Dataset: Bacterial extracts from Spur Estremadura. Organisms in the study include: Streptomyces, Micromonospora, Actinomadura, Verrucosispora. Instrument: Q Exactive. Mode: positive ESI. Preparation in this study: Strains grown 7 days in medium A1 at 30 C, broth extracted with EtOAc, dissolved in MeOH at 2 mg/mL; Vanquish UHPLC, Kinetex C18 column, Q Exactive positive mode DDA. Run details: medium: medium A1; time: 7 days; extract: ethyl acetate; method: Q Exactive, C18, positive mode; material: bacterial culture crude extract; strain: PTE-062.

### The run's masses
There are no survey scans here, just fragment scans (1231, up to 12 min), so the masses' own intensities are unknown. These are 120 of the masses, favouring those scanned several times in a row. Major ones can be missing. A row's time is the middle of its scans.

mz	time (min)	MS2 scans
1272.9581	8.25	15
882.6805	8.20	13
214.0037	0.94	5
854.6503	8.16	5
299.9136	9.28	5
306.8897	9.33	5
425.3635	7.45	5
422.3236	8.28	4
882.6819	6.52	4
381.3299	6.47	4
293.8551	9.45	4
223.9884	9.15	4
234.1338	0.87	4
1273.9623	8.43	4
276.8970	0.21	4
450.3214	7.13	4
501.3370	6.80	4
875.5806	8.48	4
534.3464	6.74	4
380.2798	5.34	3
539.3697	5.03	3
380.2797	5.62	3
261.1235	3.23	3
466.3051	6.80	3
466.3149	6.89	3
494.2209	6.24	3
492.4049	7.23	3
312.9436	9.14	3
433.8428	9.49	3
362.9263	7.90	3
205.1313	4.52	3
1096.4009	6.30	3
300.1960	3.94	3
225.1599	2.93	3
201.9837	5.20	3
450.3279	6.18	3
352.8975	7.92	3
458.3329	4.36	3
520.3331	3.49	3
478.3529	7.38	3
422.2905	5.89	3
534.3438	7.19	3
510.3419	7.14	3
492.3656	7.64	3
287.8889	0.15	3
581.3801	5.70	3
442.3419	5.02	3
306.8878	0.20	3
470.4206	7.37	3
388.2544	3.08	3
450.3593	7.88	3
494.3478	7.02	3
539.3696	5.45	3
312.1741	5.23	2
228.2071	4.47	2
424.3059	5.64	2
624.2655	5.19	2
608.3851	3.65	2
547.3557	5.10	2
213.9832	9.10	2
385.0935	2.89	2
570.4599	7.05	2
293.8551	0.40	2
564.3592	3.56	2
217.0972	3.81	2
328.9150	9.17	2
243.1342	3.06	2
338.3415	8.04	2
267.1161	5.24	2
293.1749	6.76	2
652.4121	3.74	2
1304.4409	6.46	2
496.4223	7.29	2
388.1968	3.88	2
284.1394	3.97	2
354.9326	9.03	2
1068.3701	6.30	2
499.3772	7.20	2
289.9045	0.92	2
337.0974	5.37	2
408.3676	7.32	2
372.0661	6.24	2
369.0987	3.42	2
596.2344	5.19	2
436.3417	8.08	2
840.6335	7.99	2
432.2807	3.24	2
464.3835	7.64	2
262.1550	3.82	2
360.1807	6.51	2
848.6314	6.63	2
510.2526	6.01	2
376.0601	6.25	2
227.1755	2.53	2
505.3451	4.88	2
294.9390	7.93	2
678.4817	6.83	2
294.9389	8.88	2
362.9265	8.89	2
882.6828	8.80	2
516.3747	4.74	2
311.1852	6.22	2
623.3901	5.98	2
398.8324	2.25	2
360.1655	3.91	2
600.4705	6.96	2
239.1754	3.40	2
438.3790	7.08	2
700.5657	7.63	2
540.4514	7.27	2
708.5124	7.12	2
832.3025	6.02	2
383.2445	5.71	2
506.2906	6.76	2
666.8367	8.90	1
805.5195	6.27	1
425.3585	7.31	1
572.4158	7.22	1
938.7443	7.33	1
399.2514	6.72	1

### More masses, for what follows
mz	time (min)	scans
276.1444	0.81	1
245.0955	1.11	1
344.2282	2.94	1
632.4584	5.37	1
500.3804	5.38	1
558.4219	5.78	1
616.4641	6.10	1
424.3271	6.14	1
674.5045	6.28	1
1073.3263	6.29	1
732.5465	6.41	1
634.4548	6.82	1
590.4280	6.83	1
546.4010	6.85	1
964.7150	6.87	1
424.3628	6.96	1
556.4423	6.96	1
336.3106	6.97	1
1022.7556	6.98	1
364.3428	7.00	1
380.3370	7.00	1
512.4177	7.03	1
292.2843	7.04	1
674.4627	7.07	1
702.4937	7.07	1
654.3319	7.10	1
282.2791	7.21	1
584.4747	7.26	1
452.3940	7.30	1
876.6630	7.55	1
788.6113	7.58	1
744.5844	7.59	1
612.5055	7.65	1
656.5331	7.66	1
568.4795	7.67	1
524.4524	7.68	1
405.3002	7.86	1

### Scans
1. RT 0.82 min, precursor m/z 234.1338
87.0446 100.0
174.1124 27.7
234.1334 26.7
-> Tentatively 2-[2-acetyloxyethyl(2-hydroxyethyl)amino]ethyl acetate, CC(=O)OCCN(CCO)CCOC(C)=O (C10H19NO5, [M+H]+). (p = 0.64). Likely class: Carboxylic acids and derivatives.
Fragment ions:
- 234.1334 = C10H20NO5+ precursor
- 174.1124 = C8H16NO3+ (C2H4O2 lost)
- 87.0446 = C4H7O2+
Candidates for C10H19NO5 [M+H]+, with the chance of each:
- 0.64 2-[2-acetyloxyethyl(2-hydroxyethyl)amino]ethyl acetate, CC(=O)OCCN(CCO)CCOC(C)=O
- 0.36 none of these

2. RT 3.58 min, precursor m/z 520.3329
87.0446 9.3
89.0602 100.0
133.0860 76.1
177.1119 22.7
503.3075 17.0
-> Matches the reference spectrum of undecaethylene glycol. Formula C22H46O12, ion [M+NH4]+, structure O(CCOCCOCCOCCO)CCOCCOCCOCCOCCOCCOCCO. A positional isomer or stereoisomer could give the same spectrum.
Fragment ions:
- 503.3075 = C22H47O12+ (NH3 lost)
- 177.1119 = C8H17O4+ from *CCOCCOCCOCCO
- 133.0860 = C6H13O3+ from *CCOCCOCCO
- 89.0602 = C4H9O2+ from *CCOCCO
- 87.0446 = C4H7O2+

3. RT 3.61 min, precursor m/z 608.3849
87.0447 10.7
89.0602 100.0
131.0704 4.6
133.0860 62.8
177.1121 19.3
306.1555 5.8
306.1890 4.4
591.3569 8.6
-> Level 3: C26H54O14 | [M+NH4]+ | HO-PEG13-OH or isomer | OCCOCCOCCOCCOCCOCCOCCOCCOCCOCCOCCOCCOCCO.
Fragment ions:
- 177.1121 = C8H17O4+
- 133.0860 = C6H13O3+
- 89.0602 = C4H9O2+
- 87.0447 = C4H7O2+

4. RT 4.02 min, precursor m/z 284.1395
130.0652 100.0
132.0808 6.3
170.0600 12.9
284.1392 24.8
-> Putatively cyclo(L-Trp-L-Pro) (C16H17N3O2, [M+H]+): [nH]1cc(CC2NC(=O)C3CCCN3C2=O)c2ccccc12 Stereochemistry is not determined. Compound class: Carboxylic acids and derivatives.
Fragment ions:
- 284.1392 = C16H18N3O2+ precursor
- 170.0600 = C11H8NO+
- 132.0808 = C9H10N+ from *Cc1c[nH]c2ccccc12
- 130.0652 = C9H8N+ indolylmethyl (quinolinium)

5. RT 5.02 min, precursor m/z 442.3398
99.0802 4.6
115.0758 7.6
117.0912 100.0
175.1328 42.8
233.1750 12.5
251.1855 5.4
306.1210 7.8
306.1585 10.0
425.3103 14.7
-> Likely PPG (7), CC(O)COC(C)COC(C)COC(C)COC(C)COC(C)COC(C)CO (C21H44O8, [M+NH4]+). (p = 0.75). Likely class: Organooxygen compounds.
Fragment ions:
- 425.3103 = C21H45O8+ (NH3 lost)
- 251.1855 = C12H27O5+
- 233.1750 = C12H25O4+
- 175.1328 = C9H19O3+
- 117.0912 = C6H13O2+
- 115.0758 = C6H11O2+
- 99.0802 = C6H11O+
Candidates for C21H44O8 [M+NH4]+, with the chance of each:
- 0.75 PPG (7), CC(O)COC(C)COC(C)COC(C)COC(C)COC(C)COC(C)CO
- 0.04 CC(O)COCC(C)OCC(C)OCC(C)OCC(C)OCC(C)OCC(C)O
- 0.21 none of these

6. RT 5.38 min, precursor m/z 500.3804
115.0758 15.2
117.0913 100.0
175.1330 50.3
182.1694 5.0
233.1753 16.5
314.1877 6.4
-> Likely PPG (8), CC(O)COC(C)COC(C)COC(C)COC(C)COC(C)COC(C)COC(C)CO (C24H50O9, [M+NH4]+). (p = 0.76). Likely class: Organooxygen compounds.
Fragment ions:
- 233.1753 = C12H25O4+
- 175.1330 = C9H19O3+
- 117.0913 = C6H13O2+
- 115.0758 = C6H11O2+
Candidates for C24H50O9 [M+NH4]+, with the chance of each:
- 0.76 PPG (8), CC(O)COC(C)COC(C)COC(C)COC(C)COC(C)COC(C)COC(C)CO
- 0.05 OCCCOCCCOCCCOCCCOCCCOCCCOCCCOCCCO
- 0.04 CC(O)COC(C)COC(C)COC(C)COCC(C)OCC(C)OCC(C)OCC(C)O
- 0.15 none of these

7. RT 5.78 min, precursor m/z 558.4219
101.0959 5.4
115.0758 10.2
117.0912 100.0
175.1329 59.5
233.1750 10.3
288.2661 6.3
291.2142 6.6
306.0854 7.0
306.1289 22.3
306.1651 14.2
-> Tentatively PPG (9), CC(O)COC(C)COC(C)COC(C)COC(C)COC(C)COC(C)COC(C)COC(C)CO (C27H56O10, [M+NH4]+). (p = 0.64). Likely class: Organooxygen compounds.
Fragment ions:
- 233.1750 = C12H25O4+
- 175.1329 = C9H19O3+
- 117.0912 = C6H13O2+
- 115.0758 = C6H11O2+
- 101.0959 = C6H13O+
Candidates for C27H56O10 [M+NH4]+, with the chance of each:
- 0.64 PPG (9), CC(O)COC(C)COC(C)COC(C)COC(C)COC(C)COC(C)COC(C)COC(C)CO
- 0.36 none of these

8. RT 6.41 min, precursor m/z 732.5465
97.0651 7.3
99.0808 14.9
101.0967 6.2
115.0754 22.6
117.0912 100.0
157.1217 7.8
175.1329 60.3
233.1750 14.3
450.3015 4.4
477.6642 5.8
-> Likely PPG (12), CC(O)COC(C)COC(C)COC(C)COC(C)COC(C)COC(C)COC(C)COC(C)COC(C)COC(C)COC(C)CO (C36H74O13, [M+NH4]+). (p = 0.89). Likely class: Organooxygen compounds.
Fragment ions:
- 233.1750 = C12H25O4+
- 175.1329 = C9H19O3+
- 157.1217 = C9H17O2+
- 117.0912 = C6H13O2+
- 115.0754 = C6H11O2+
- 101.0967 = C6H13O+
- 99.0808 = C6H11O+
- 97.0651 = C6H9O+
Candidates for C36H74O13 [M+NH4]+, with the chance of each:
- 0.89 PPG (12), CC(O)COC(C)COC(C)COC(C)COC(C)COC(C)COC(C)COC(C)COC(C)COC(C)COC(C)COC(C)CO
- 0.11 none of these

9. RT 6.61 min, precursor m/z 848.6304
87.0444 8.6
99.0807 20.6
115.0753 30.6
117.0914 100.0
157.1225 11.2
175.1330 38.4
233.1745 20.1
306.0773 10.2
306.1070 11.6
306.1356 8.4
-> Likely CC(O)COC(C)COC(C)COC(C)COC(C)COC(C)COC(C)COC(C)COC(C)COC(C)COC(C)COC(C)COC(C)COC(C)CO (C42H86O15, [M+NH4]+). (p = 0.76). Likely class: Organooxygen compounds.
Fragment ions:
- 233.1745 = C12H25O4+
- 175.1330 = C9H19O3+
- 157.1225 = C9H17O2+
- 117.0914 = C6H13O2+
- 115.0753 = C6H11O2+
- 99.0807 = C6H11O+
- 87.0444 = C4H7O2+
Candidates for C42H86O15 [M+NH4]+, with the chance of each:
- 0.76 CC(O)COC(C)COC(C)COC(C)COC(C)COC(C)COC(C)COC(C)COC(C)COC(C)COC(C)COC(C)COC(C)COC(C)CO
- 0.24 none of these

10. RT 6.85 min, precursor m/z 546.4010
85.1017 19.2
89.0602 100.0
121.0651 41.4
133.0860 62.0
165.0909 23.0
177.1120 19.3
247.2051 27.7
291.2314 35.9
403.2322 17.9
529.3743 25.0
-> Tentatively CCCCCCCCCc1ccc(OCCOCCOCCOCCOCCOCCOCCO)cc1 or a related isomer (C29H52O8, [M+NH4]+). (p = 0.52). Likely class: Benzene and substituted derivatives.
Fragment ions:
- 529.3743 = C29H53O8+ (NH3 lost)
- 403.2322 = C20H35O8+
- 291.2314 = C19H31O2+
- 247.2051 = C17H27O+
- 165.0909 = C10H13O2+
- 121.0651 = C8H9O+
- 85.1017 = C6H13+
Candidates for C29H52O8 [M+NH4]+, with the chance of each:
- 0.22 CCCCCCCCCc1ccc(OCCOCCOCCOCCOCCOCCOCCO)cc1
- 0.18 CCCCCCC(C)(C)c1ccc(OCCOCCOCCOCCOCCOCCOCCO)cc1
- 0.60 none of these

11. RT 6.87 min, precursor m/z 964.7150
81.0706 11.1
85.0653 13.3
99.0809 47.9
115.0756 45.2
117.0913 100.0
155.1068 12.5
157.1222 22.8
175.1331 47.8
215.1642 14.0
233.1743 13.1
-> Likely CC(O)COC(C)COC(C)COC(C)COC(C)COC(C)COC(C)COC(C)COC(C)COC(C)COC(C)COC(C)COC(C)COC(C)COC(C)COC(C)CO (C48H98O17, [M+NH4]+). (p = 0.71).
Fragment ions:
- 233.1743 = C12H25O4+
- 215.1642 = C12H23O3+
- 175.1331 = C9H19O3+
- 157.1222 = C9H17O2+
- 155.1068 = C9H15O2+
- 117.0913 = C6H13O2+
- 115.0756 = C6H11O2+
- 99.0809 = C6H11O+
- 85.0653 = C5H9O+
- 81.0706 = C6H9+
Candidates for C48H98O17 [M+NH4]+, with the chance of each:
- 0.71 CC(O)COC(C)COC(C)COC(C)COC(C)COC(C)COC(C)COC(C)COC(C)COC(C)COC(C)COC(C)COC(C)COC(C)COC(C)COC(C)CO
- 0.09 OCCCOCCCOCCCOCCCOCCCOCCCOCCCOCCCOCCCOCCCOCCCOCCCOCCCOCCCOCCCOCCCO
- 0.20 none of these

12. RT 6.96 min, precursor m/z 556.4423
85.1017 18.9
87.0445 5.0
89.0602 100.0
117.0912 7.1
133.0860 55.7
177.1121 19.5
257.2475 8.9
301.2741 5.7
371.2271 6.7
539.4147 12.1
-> Tentatively Octaethylene glycol monododecyl ether, CCCCCCCCCCCCOCCOCCOCCOCCOCCOCCOCCOCCO or a related isomer (C28H58O9, [M+NH4]+). (p = 0.58). Likely class: Organooxygen compounds.
Fragment ions:
- 539.4147 = C28H59O9+ (NH3 lost)
- 371.2271 = C16H35O9+
- 301.2741 = C18H37O3+
- 257.2475 = C16H33O2+
- 177.1121 = C8H17O4+
- 133.0860 = C6H13O3+
- 117.0912 = C6H13O2+
- 89.0602 = C4H9O2+
- 87.0445 = C4H7O2+
- 85.1017 = C6H13+

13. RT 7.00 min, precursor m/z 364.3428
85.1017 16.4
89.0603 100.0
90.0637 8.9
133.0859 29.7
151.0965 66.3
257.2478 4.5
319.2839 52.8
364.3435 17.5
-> Tentatively 2-[2-(2-tetradecoxyethoxy)ethoxy]ethanol, CCCCCCCCCCCCCCOCCOCCOCCO or a related isomer (C20H42O4, [M+NH4]+). (p = 0.51).
Fragment ions:
- 364.3435 = C20H46NO4+ precursor
- 319.2839 = C18H39O4+ (C2H7N lost)
- 151.0965 = C6H15O4+
- 85.1017 = C6H13+

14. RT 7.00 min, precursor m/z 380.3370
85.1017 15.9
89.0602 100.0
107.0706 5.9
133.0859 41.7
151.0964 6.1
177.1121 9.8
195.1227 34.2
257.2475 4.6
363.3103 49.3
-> Likely 3,6,9,12-Tetraoxatetracosan-1-ol, CCCCCCCCCCCCOCCOCCOCCOCCO or a close isomer (C20H42O5, [M+NH4]+). (p = 0.73). Likely class: Organooxygen compounds.
Fragment ions:
- 363.3103 = C20H43O5+ (NH3 lost)
- 195.1227 = C8H19O5+
- 151.0964 = C6H15O4+
- 107.0706 = C4H11O3+
- 85.1017 = C6H13+

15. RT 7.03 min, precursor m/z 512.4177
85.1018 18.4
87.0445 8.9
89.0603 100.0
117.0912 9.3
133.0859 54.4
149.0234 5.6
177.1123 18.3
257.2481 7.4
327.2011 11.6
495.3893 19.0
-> Tentatively Dodecylheptaglycol, CCCCCCCCCCCCOCCOCCOCCOCCOCCOCCOCCO or a related isomer (C26H54O8, [M+NH4]+). (p = 0.69). Likely class: Organooxygen compounds.
Fragment ions:
- 495.3893 = C26H55O8+ (NH3 lost)
- 327.2011 = C14H31O8+
- 257.2481 = C16H33O2+
- 177.1123 = C8H17O4+
- 133.0859 = C6H13O3+
- 117.0912 = C6H13O2+
- 89.0603 = C4H9O2+
- 87.0445 = C4H7O2+
- 85.1018 = C6H13+

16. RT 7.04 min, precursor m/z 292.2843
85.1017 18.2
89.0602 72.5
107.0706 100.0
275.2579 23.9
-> Tentatively 2-(2-dodecoxyethoxy)ethanol, CCCCCCCCCCCCOCCOCCO or a related isomer (C16H34O3, [M+NH4]+). (p = 0.54). Likely class: Organooxygen compounds.
Fragment ions:
- 275.2579 = C16H35O3+ (NH3 lost)
- 107.0706 = C4H11O3+
- 85.1017 = C6H13+

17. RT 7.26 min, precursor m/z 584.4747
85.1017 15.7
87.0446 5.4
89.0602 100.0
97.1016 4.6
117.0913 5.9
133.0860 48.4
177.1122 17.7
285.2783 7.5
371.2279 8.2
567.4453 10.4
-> Tentatively CCCCCCCCCCCCCCOCCOCCOCCOCCOCCOCCOCCOCCO or a related isomer (C30H62O9, [M+NH4]+). (p = 0.65). Likely class: Organooxygen compounds.
Fragment ions:
- 567.4453 = C30H63O9+ (NH3 lost)
- 371.2279 = C16H35O9+
- 285.2783 = C18H37O2+
- 177.1122 = C8H17O4+
- 133.0860 = C6H13O3+
- 117.0913 = C6H13O2+
- 97.1016 = C7H13+
- 89.0602 = C4H9O2+
- 87.0446 = C4H7O2+
- 85.1017 = C6H13+

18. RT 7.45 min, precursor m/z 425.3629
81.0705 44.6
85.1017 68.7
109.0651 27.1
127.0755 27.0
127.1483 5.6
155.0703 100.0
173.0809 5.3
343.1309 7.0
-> Likely DINCH, CC(C)CCCCCCOC(=O)C1CCCCC1C(=O)OCCCCCCC(C)C (C26H48O4, [M+H]+). (p = 0.82). Likely class: Fatty Acyls.
Fragment ions:
- 173.0809 = C8H13O4+
- 155.0703 = C8H11O3+
- 127.1483 = C9H19+ from *CCCCCCC(C)C
- 127.0755 = C7H11O2+
- 109.0651 = C7H9O+
- 85.1017 = C6H13+ from *CCCC(C)C
- 81.0705 = C6H9+
Candidates for C26H48O4 [M+H]+, with the chance of each:
- 0.82 DINCH, CC(C)CCCCCCOC(=O)C1CCCCC1C(=O)OCCCCCCC(C)C
- 0.04 dinonyl cyclohexane-1,2-dicarboxylate, CCCCCCCCCOC(=O)C1CCCCC1C(=O)OCCCCCCCCC
- 0.14 none of these

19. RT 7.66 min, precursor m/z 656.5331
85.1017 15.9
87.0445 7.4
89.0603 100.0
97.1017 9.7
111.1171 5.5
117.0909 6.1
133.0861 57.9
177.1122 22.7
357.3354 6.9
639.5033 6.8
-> Tentatively CCCCCCCCCCCCCCCCOCCOCCOCCOCCOCCOCCOCCOCCOCCO or a related isomer (C34H70O10, [M+NH4]+). (p = 0.67).
Fragment ions:
- 639.5033 = C34H71O10+ (NH3 lost)
- 357.3354 = C22H45O3+
- 117.0909 = C6H13O2+
- 111.1171 = C8H15+
- 97.1017 = C7H13+
- 87.0445 = C4H7O2+
- 85.1017 = C6H13+

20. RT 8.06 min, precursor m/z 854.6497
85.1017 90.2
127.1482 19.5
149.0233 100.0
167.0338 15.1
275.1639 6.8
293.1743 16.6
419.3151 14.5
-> Tentatively Diisononyl phthalate, CC(C)CCCCCCOC(=O)c1ccccc1C(=O)OCCCCCCC(C)C or a related isomer (C26H42O4, [2M+NH4]+). (p = 0.68). Likely class: Benzene and substituted derivatives. This ion alone may not settle the call.
Fragment ions:
- 419.3151 = C26H43O4+
- 293.1743 = C17H25O4+
- 275.1639 = C17H23O3+
- 167.0338 = C8H7O4+
- 149.0233 = C8H5O3+
- 127.1482 = C9H19+
- 85.1017 = C6H13+

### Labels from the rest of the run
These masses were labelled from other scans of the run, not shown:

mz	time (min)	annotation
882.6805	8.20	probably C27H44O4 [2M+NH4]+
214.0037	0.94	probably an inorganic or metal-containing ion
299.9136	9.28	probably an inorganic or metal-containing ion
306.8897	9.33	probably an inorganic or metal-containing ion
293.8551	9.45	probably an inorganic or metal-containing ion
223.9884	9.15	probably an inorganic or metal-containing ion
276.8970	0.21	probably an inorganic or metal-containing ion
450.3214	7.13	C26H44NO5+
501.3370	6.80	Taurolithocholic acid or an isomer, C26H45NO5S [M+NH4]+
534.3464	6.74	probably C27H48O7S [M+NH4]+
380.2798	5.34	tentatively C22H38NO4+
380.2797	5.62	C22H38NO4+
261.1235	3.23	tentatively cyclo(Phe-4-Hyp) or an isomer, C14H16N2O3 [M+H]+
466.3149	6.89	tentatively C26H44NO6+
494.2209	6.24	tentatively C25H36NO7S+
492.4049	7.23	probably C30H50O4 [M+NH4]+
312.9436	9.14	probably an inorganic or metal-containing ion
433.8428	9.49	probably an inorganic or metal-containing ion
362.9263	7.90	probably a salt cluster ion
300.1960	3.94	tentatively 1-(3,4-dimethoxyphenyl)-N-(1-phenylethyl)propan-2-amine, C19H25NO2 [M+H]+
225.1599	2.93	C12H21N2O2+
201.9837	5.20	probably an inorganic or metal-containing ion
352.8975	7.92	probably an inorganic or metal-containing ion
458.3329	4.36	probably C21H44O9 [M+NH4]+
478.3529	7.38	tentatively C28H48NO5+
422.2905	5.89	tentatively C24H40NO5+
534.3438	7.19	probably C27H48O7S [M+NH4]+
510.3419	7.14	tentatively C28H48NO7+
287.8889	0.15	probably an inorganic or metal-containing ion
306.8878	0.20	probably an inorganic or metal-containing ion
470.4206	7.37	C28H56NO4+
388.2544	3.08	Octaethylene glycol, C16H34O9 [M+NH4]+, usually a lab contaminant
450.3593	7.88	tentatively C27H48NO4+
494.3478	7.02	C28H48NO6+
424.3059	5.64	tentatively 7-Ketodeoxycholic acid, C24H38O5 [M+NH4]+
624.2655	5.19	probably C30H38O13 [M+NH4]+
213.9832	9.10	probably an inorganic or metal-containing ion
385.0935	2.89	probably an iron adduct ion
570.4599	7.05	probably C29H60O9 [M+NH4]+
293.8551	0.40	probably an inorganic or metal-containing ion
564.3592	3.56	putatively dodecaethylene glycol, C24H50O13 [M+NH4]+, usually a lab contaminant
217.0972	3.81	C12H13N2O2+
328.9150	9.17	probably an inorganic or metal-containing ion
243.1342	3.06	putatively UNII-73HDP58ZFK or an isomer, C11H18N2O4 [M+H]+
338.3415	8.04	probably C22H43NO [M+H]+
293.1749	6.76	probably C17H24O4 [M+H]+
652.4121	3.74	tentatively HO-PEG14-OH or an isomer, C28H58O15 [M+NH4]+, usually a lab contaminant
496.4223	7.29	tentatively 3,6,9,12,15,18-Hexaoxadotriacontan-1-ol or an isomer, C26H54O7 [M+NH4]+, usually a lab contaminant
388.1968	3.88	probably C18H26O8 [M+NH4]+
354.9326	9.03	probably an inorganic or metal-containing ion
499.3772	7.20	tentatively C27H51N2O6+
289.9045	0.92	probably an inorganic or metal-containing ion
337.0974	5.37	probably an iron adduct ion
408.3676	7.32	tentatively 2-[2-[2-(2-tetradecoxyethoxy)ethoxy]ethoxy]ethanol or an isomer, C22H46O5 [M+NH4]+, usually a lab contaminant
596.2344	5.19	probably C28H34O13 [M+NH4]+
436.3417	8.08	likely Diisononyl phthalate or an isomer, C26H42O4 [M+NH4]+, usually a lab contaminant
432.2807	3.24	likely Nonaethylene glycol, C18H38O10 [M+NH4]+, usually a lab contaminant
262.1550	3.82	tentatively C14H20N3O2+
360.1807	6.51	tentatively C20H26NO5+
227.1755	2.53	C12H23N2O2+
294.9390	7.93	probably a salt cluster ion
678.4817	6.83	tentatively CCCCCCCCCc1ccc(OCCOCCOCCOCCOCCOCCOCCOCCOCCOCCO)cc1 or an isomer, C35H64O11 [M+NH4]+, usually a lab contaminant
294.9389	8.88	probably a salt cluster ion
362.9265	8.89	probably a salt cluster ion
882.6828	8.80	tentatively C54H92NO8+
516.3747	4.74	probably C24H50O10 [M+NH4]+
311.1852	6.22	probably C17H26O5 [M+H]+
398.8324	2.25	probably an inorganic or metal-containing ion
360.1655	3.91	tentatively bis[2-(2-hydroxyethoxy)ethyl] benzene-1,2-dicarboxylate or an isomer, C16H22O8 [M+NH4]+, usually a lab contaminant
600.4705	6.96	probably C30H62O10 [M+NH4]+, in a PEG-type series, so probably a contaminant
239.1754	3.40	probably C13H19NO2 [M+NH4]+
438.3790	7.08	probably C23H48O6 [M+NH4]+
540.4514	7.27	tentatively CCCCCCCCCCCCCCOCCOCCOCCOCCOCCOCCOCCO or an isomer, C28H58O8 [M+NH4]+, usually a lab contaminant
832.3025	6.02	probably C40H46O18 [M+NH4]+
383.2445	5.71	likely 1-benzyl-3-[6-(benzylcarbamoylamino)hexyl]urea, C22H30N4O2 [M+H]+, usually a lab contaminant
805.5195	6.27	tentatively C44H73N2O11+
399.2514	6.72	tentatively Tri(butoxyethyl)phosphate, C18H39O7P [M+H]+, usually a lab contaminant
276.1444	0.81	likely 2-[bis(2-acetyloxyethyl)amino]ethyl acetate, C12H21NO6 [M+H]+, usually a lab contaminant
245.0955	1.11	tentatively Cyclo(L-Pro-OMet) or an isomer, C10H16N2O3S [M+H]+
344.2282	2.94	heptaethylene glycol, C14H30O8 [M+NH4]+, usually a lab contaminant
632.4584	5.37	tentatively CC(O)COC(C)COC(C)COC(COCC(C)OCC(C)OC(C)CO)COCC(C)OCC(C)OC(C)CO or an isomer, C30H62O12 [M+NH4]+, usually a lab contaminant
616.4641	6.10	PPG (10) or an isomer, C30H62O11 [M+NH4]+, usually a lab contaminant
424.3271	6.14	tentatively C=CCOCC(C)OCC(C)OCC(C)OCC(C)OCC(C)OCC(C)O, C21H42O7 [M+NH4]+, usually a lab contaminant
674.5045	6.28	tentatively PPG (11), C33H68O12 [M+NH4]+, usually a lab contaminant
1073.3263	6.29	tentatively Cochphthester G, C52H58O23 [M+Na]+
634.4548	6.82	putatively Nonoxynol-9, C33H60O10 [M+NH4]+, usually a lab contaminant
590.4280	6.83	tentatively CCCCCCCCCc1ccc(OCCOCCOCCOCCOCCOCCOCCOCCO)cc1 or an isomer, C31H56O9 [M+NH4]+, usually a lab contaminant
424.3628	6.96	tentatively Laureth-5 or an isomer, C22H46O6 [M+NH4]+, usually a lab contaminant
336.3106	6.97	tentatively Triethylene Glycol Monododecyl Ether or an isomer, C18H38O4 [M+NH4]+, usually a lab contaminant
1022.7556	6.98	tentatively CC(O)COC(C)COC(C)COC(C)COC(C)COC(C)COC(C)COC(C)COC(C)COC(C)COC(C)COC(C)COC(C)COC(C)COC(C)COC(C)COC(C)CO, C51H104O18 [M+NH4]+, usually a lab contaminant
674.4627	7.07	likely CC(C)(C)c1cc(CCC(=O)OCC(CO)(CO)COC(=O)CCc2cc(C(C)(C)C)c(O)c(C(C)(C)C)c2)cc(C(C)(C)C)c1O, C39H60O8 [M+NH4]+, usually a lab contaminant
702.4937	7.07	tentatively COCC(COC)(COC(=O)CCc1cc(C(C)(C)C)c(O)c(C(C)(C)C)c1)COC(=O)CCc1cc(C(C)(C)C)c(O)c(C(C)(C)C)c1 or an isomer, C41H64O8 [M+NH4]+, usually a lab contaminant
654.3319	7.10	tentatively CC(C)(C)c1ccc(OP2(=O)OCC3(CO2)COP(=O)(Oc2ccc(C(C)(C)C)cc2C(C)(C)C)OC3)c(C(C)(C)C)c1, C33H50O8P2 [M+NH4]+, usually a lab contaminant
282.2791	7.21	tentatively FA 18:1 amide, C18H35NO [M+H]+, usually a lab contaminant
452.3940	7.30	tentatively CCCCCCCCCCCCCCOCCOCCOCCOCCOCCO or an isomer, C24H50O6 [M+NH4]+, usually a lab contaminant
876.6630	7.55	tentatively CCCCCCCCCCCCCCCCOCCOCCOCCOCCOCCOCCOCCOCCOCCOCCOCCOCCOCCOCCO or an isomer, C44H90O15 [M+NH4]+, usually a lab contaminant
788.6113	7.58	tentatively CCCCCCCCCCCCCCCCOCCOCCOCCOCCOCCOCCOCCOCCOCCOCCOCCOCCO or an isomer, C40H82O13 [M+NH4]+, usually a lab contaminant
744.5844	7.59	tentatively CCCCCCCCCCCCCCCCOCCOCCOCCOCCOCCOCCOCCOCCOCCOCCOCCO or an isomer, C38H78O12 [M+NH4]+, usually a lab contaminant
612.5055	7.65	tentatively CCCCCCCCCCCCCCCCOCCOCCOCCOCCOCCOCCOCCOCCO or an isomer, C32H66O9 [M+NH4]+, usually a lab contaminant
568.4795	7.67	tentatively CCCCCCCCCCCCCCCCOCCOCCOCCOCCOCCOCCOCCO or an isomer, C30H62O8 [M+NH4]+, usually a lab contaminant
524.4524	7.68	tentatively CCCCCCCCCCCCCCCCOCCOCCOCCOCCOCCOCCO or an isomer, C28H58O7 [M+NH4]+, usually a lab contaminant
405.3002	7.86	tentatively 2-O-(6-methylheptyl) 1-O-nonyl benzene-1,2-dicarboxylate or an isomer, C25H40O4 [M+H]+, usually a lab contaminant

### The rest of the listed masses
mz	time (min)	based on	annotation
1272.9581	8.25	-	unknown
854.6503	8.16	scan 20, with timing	probably [2M+NH4]+ of the molecule that gives 436.3417 (likely Diisononyl phthalate or an isomer), usually a lab contaminant
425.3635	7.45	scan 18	likely DINCH, C26H48O4 [M+H]+, usually a lab contaminant
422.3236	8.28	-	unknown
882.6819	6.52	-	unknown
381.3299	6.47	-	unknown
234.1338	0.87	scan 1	tentatively 2-[2-acetyloxyethyl(2-hydroxyethyl)amino]ethyl acetate, C10H19NO5 [M+H]+
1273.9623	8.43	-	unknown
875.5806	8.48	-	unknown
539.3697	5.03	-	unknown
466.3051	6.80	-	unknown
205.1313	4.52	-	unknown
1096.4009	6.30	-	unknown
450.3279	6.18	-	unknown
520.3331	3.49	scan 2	putatively undecaethylene glycol, C22H46O12 [M+NH4]+, usually a lab contaminant
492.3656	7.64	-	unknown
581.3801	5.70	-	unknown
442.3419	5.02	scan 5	likely PPG (7), C21H44O8 [M+NH4]+, usually a lab contaminant
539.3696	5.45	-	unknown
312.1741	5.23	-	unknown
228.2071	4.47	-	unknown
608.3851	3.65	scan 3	tentatively HO-PEG13-OH or an isomer, C26H54O14 [M+NH4]+, usually a lab contaminant
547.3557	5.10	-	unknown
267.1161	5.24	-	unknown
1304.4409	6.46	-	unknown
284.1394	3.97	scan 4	putatively cyclo(L-Trp-L-Pro), C16H17N3O2 [M+H]+
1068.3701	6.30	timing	probably [M+NH4]+ of the molecule that gives 1073.3263 (tentatively Cochphthester G)
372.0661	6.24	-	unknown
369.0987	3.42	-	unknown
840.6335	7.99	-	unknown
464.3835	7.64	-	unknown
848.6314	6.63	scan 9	likely CC(O)COC(C)COC(C)COC(C)COC(C)COC(C)COC(C)COC(C)COC(C)COC(C)COC(C)COC(C)COC(C)COC(C)CO, C42H86O15 [M+NH4]+, usually a lab contaminant
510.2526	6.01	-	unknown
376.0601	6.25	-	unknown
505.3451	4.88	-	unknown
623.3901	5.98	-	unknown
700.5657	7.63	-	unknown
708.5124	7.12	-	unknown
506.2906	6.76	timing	probably [M+Na]+ of the molecule that gives 501.3370 (Taurolithocholic acid or an isomer)
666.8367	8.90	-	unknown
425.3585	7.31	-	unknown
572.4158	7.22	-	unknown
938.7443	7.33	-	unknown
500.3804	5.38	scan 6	likely PPG (8), C24H50O9 [M+NH4]+, usually a lab contaminant
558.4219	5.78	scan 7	tentatively PPG (9), C27H56O10 [M+NH4]+, usually a lab contaminant
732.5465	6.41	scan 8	likely PPG (12), C36H74O13 [M+NH4]+, usually a lab contaminant
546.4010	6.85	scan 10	tentatively CCCCCCCCCc1ccc(OCCOCCOCCOCCOCCOCCOCCO)cc1 or an isomer, C29H52O8 [M+NH4]+, usually a lab contaminant
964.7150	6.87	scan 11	likely CC(O)COC(C)COC(C)COC(C)COC(C)COC(C)COC(C)COC(C)COC(C)COC(C)COC(C)COC(C)COC(C)COC(C)COC(C)COC(C)CO, C48H98O17 [M+NH4]+, usually a lab contaminant
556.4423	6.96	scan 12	tentatively Octaethylene glycol monododecyl ether or an isomer, C28H58O9 [M+NH4]+, usually a lab contaminant
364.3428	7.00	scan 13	tentatively 2-[2-(2-tetradecoxyethoxy)ethoxy]ethanol or an isomer, C20H42O4 [M+NH4]+, usually a lab contaminant
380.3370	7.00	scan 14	likely 3,6,9,12-Tetraoxatetracosan-1-ol or an isomer, C20H42O5 [M+NH4]+, usually a lab contaminant
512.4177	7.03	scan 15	tentatively Dodecylheptaglycol or an isomer, C26H54O8 [M+NH4]+, usually a lab contaminant
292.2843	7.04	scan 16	tentatively 2-(2-dodecoxyethoxy)ethanol or an isomer, C16H34O3 [M+NH4]+, usually a lab contaminant
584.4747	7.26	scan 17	tentatively CCCCCCCCCCCCCCOCCOCCOCCOCCOCCOCCOCCOCCO or an isomer, C30H62O9 [M+NH4]+, usually a lab contaminant
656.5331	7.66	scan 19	tentatively CCCCCCCCCCCCCCCCOCCOCCOCCOCCOCCOCCOCCOCCOCCO or an isomer, C34H70O10 [M+NH4]+, usually a lab contaminant

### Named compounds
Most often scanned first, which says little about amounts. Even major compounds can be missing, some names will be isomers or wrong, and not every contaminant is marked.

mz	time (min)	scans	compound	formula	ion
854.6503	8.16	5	likely Diisononyl phthalate or an isomer, usually a lab contaminant	C26H42O4	probably [2M+NH4]+
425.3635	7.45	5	likely DINCH, usually a lab contaminant	C26H48O4	[M+H]+
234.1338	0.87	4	tentatively 2-[2-acetyloxyethyl(2-hydroxyethyl)amino]ethyl acetate	C10H19NO5	[M+H]+
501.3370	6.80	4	Taurolithocholic acid or an isomer	C26H45NO5S	[M+NH4]+
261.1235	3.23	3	tentatively cyclo(Phe-4-Hyp) or an isomer	C14H16N2O3	[M+H]+
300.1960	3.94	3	tentatively 1-(3,4-dimethoxyphenyl)-N-(1-phenylethyl)propan-2-amine	C19H25NO2	[M+H]+
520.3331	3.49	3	putatively undecaethylene glycol, usually a lab contaminant	C22H46O12	[M+NH4]+
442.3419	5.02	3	likely PPG (7), usually a lab contaminant	C21H44O8	[M+NH4]+
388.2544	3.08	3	Octaethylene glycol, usually a lab contaminant	C16H34O9	[M+NH4]+
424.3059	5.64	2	tentatively 7-Ketodeoxycholic acid	C24H38O5	[M+NH4]+
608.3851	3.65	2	tentatively HO-PEG13-OH or an isomer, usually a lab contaminant	C26H54O14	[M+NH4]+
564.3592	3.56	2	putatively dodecaethylene glycol, usually a lab contaminant	C24H50O13	[M+NH4]+
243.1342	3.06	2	putatively UNII-73HDP58ZFK or an isomer	C11H18N2O4	[M+H]+
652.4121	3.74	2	tentatively HO-PEG14-OH or an isomer, usually a lab contaminant	C28H58O15	[M+NH4]+
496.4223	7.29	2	tentatively 3,6,9,12,15,18-Hexaoxadotriacontan-1-ol or an isomer, usually a lab contaminant	C26H54O7	[M+NH4]+
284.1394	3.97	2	putatively cyclo(L-Trp-L-Pro)	C16H17N3O2	[M+H]+
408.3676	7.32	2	tentatively 2-[2-[2-(2-tetradecoxyethoxy)ethoxy]ethoxy]ethanol or an isomer, usually a lab contaminant	C22H46O5	[M+NH4]+
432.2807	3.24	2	likely Nonaethylene glycol, usually a lab contaminant	C18H38O10	[M+NH4]+
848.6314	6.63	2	likely CC(O)COC(C)COC(C)COC(C)COC(C)COC(C)COC(C)COC(C)COC(C)COC(C)COC(C)COC(C)COC(C)COC(C)CO, usually a lab contaminant	C42H86O15	[M+NH4]+
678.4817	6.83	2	tentatively CCCCCCCCCc1ccc(OCCOCCOCCOCCOCCOCCOCCOCCOCCOCCO)cc1 or an isomer, usually a lab contaminant	C35H64O11	[M+NH4]+
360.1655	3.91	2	tentatively bis[2-(2-hydroxyethoxy)ethyl] benzene-1,2-dicarboxylate or an isomer, usually a lab contaminant	C16H22O8	[M+NH4]+
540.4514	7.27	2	tentatively CCCCCCCCCCCCCCOCCOCCOCCOCCOCCOCCOCCO or an isomer, usually a lab contaminant	C28H58O8	[M+NH4]+
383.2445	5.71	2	likely 1-benzyl-3-[6-(benzylcarbamoylamino)hexyl]urea, usually a lab contaminant	C22H30N4O2	[M+H]+
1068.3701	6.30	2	tentatively Cochphthester G	C52H58O23	probably [M+NH4]+
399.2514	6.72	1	tentatively Tri(butoxyethyl)phosphate, usually a lab contaminant	C18H39O7P	[M+H]+
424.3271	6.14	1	tentatively C=CCOCC(C)OCC(C)OCC(C)OCC(C)OCC(C)OCC(C)O, usually a lab contaminant	C21H42O7	[M+NH4]+
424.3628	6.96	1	tentatively Laureth-5 or an isomer, usually a lab contaminant	C22H46O6	[M+NH4]+
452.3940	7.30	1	tentatively CCCCCCCCCCCCCCOCCOCCOCCOCCOCCO or an isomer, usually a lab contaminant	C24H50O6	[M+NH4]+
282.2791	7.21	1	tentatively FA 18:1 amide, usually a lab contaminant	C18H35NO	[M+H]+
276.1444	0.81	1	likely 2-[bis(2-acetyloxyethyl)amino]ethyl acetate, usually a lab contaminant	C12H21NO6	[M+H]+
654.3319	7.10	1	tentatively CC(C)(C)c1ccc(OP2(=O)OCC3(CO2)COP(=O)(Oc2ccc(C(C)(C)C)cc2C(C)(C)C)OC3)c(C(C)(C)C)c1, usually a lab contaminant	C33H50O8P2	[M+NH4]+
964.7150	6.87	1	likely CC(O)COC(C)COC(C)COC(C)COC(C)COC(C)COC(C)COC(C)COC(C)COC(C)COC(C)COC(C)COC(C)COC(C)COC(C)COC(C)CO, usually a lab contaminant	C48H98O17	[M+NH4]+
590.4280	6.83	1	tentatively CCCCCCCCCc1ccc(OCCOCCOCCOCCOCCOCCOCCOCCO)cc1 or an isomer, usually a lab contaminant	C31H56O9	[M+NH4]+
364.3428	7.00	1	tentatively 2-[2-(2-tetradecoxyethoxy)ethoxy]ethanol or an isomer, usually a lab contaminant	C20H42O4	[M+NH4]+
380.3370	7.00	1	likely 3,6,9,12-Tetraoxatetracosan-1-ol or an isomer, usually a lab contaminant	C20H42O5	[M+NH4]+
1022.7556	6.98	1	tentatively CC(O)COC(C)COC(C)COC(C)COC(C)COC(C)COC(C)COC(C)COC(C)COC(C)COC(C)COC(C)COC(C)COC(C)COC(C)COC(C)COC(C)CO, usually a lab contaminant	C51H104O18	[M+NH4]+
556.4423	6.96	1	tentatively Octaethylene glycol monododecyl ether or an isomer, usually a lab contaminant	C28H58O9	[M+NH4]+
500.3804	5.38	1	likely PPG (8), usually a lab contaminant	C24H50O9	[M+NH4]+
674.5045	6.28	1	tentatively PPG (11), usually a lab contaminant	C33H68O12	[M+NH4]+
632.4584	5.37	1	tentatively CC(O)COC(C)COC(C)COC(COCC(C)OCC(C)OC(C)CO)COCC(C)OCC(C)OC(C)CO or an isomer, usually a lab contaminant	C30H62O12	[M+NH4]+
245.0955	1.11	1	tentatively Cyclo(L-Pro-OMet) or an isomer	C10H16N2O3S	[M+H]+
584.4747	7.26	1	tentatively CCCCCCCCCCCCCCOCCOCCOCCOCCOCCOCCOCCOCCO or an isomer, usually a lab contaminant	C30H62O9	[M+NH4]+
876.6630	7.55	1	tentatively CCCCCCCCCCCCCCCCOCCOCCOCCOCCOCCOCCOCCOCCOCCOCCOCCOCCOCCOCCO or an isomer, usually a lab contaminant	C44H90O15	[M+NH4]+
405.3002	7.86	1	tentatively 2-O-(6-methylheptyl) 1-O-nonyl benzene-1,2-dicarboxylate or an isomer, usually a lab contaminant	C25H40O4	[M+H]+
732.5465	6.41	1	likely PPG (12), usually a lab contaminant	C36H74O13	[M+NH4]+
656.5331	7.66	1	tentatively CCCCCCCCCCCCCCCCOCCOCCOCCOCCOCCOCCOCCOCCOCCO or an isomer, usually a lab contaminant	C34H70O10	[M+NH4]+
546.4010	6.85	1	tentatively CCCCCCCCCc1ccc(OCCOCCOCCOCCOCCOCCOCCO)cc1 or an isomer, usually a lab contaminant	C29H52O8	[M+NH4]+
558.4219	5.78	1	tentatively PPG (9), usually a lab contaminant	C27H56O10	[M+NH4]+
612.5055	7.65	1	tentatively CCCCCCCCCCCCCCCCOCCOCCOCCOCCOCCOCCOCCOCCO or an isomer, usually a lab contaminant	C32H66O9	[M+NH4]+
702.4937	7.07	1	tentatively COCC(COC)(COC(=O)CCc1cc(C(C)(C)C)c(O)c(C(C)(C)C)c1)COC(=O)CCc1cc(C(C)(C)C)c(O)c(C(C)(C)C)c1 or an isomer, usually a lab contaminant	C41H64O8	[M+NH4]+
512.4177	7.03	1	tentatively Dodecylheptaglycol or an isomer, usually a lab contaminant	C26H54O8	[M+NH4]+
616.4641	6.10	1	PPG (10) or an isomer, usually a lab contaminant	C30H62O11	[M+NH4]+
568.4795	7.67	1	tentatively CCCCCCCCCCCCCCCCOCCOCCOCCOCCOCCOCCOCCO or an isomer, usually a lab contaminant	C30H62O8	[M+NH4]+
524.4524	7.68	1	tentatively CCCCCCCCCCCCCCCCOCCOCCOCCOCCOCCOCCO or an isomer, usually a lab contaminant	C28H58O7	[M+NH4]+
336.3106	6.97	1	tentatively Triethylene Glycol Monododecyl Ether or an isomer, usually a lab contaminant	C18H38O4	[M+NH4]+
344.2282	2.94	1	heptaethylene glycol, usually a lab contaminant	C14H30O8	[M+NH4]+
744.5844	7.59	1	tentatively CCCCCCCCCCCCCCCCOCCOCCOCCOCCOCCOCCOCCOCCOCCOCCOCCO or an isomer, usually a lab contaminant	C38H78O12	[M+NH4]+
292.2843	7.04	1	tentatively 2-(2-dodecoxyethoxy)ethanol or an isomer, usually a lab contaminant	C16H34O3	[M+NH4]+
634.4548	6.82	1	putatively Nonoxynol-9, usually a lab contaminant	C33H60O10	[M+NH4]+
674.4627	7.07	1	likely CC(C)(C)c1cc(CCC(=O)OCC(CO)(CO)COC(=O)CCc2cc(C(C)(C)C)c(O)c(C(C)(C)C)c2)cc(C(C)(C)C)c1O, usually a lab contaminant	C39H60O8	[M+NH4]+
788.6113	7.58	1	tentatively CCCCCCCCCCCCCCCCOCCOCCOCCOCCOCCOCCOCCOCCOCCOCCOCCOCCO or an isomer, usually a lab contaminant	C40H82O13	[M+NH4]+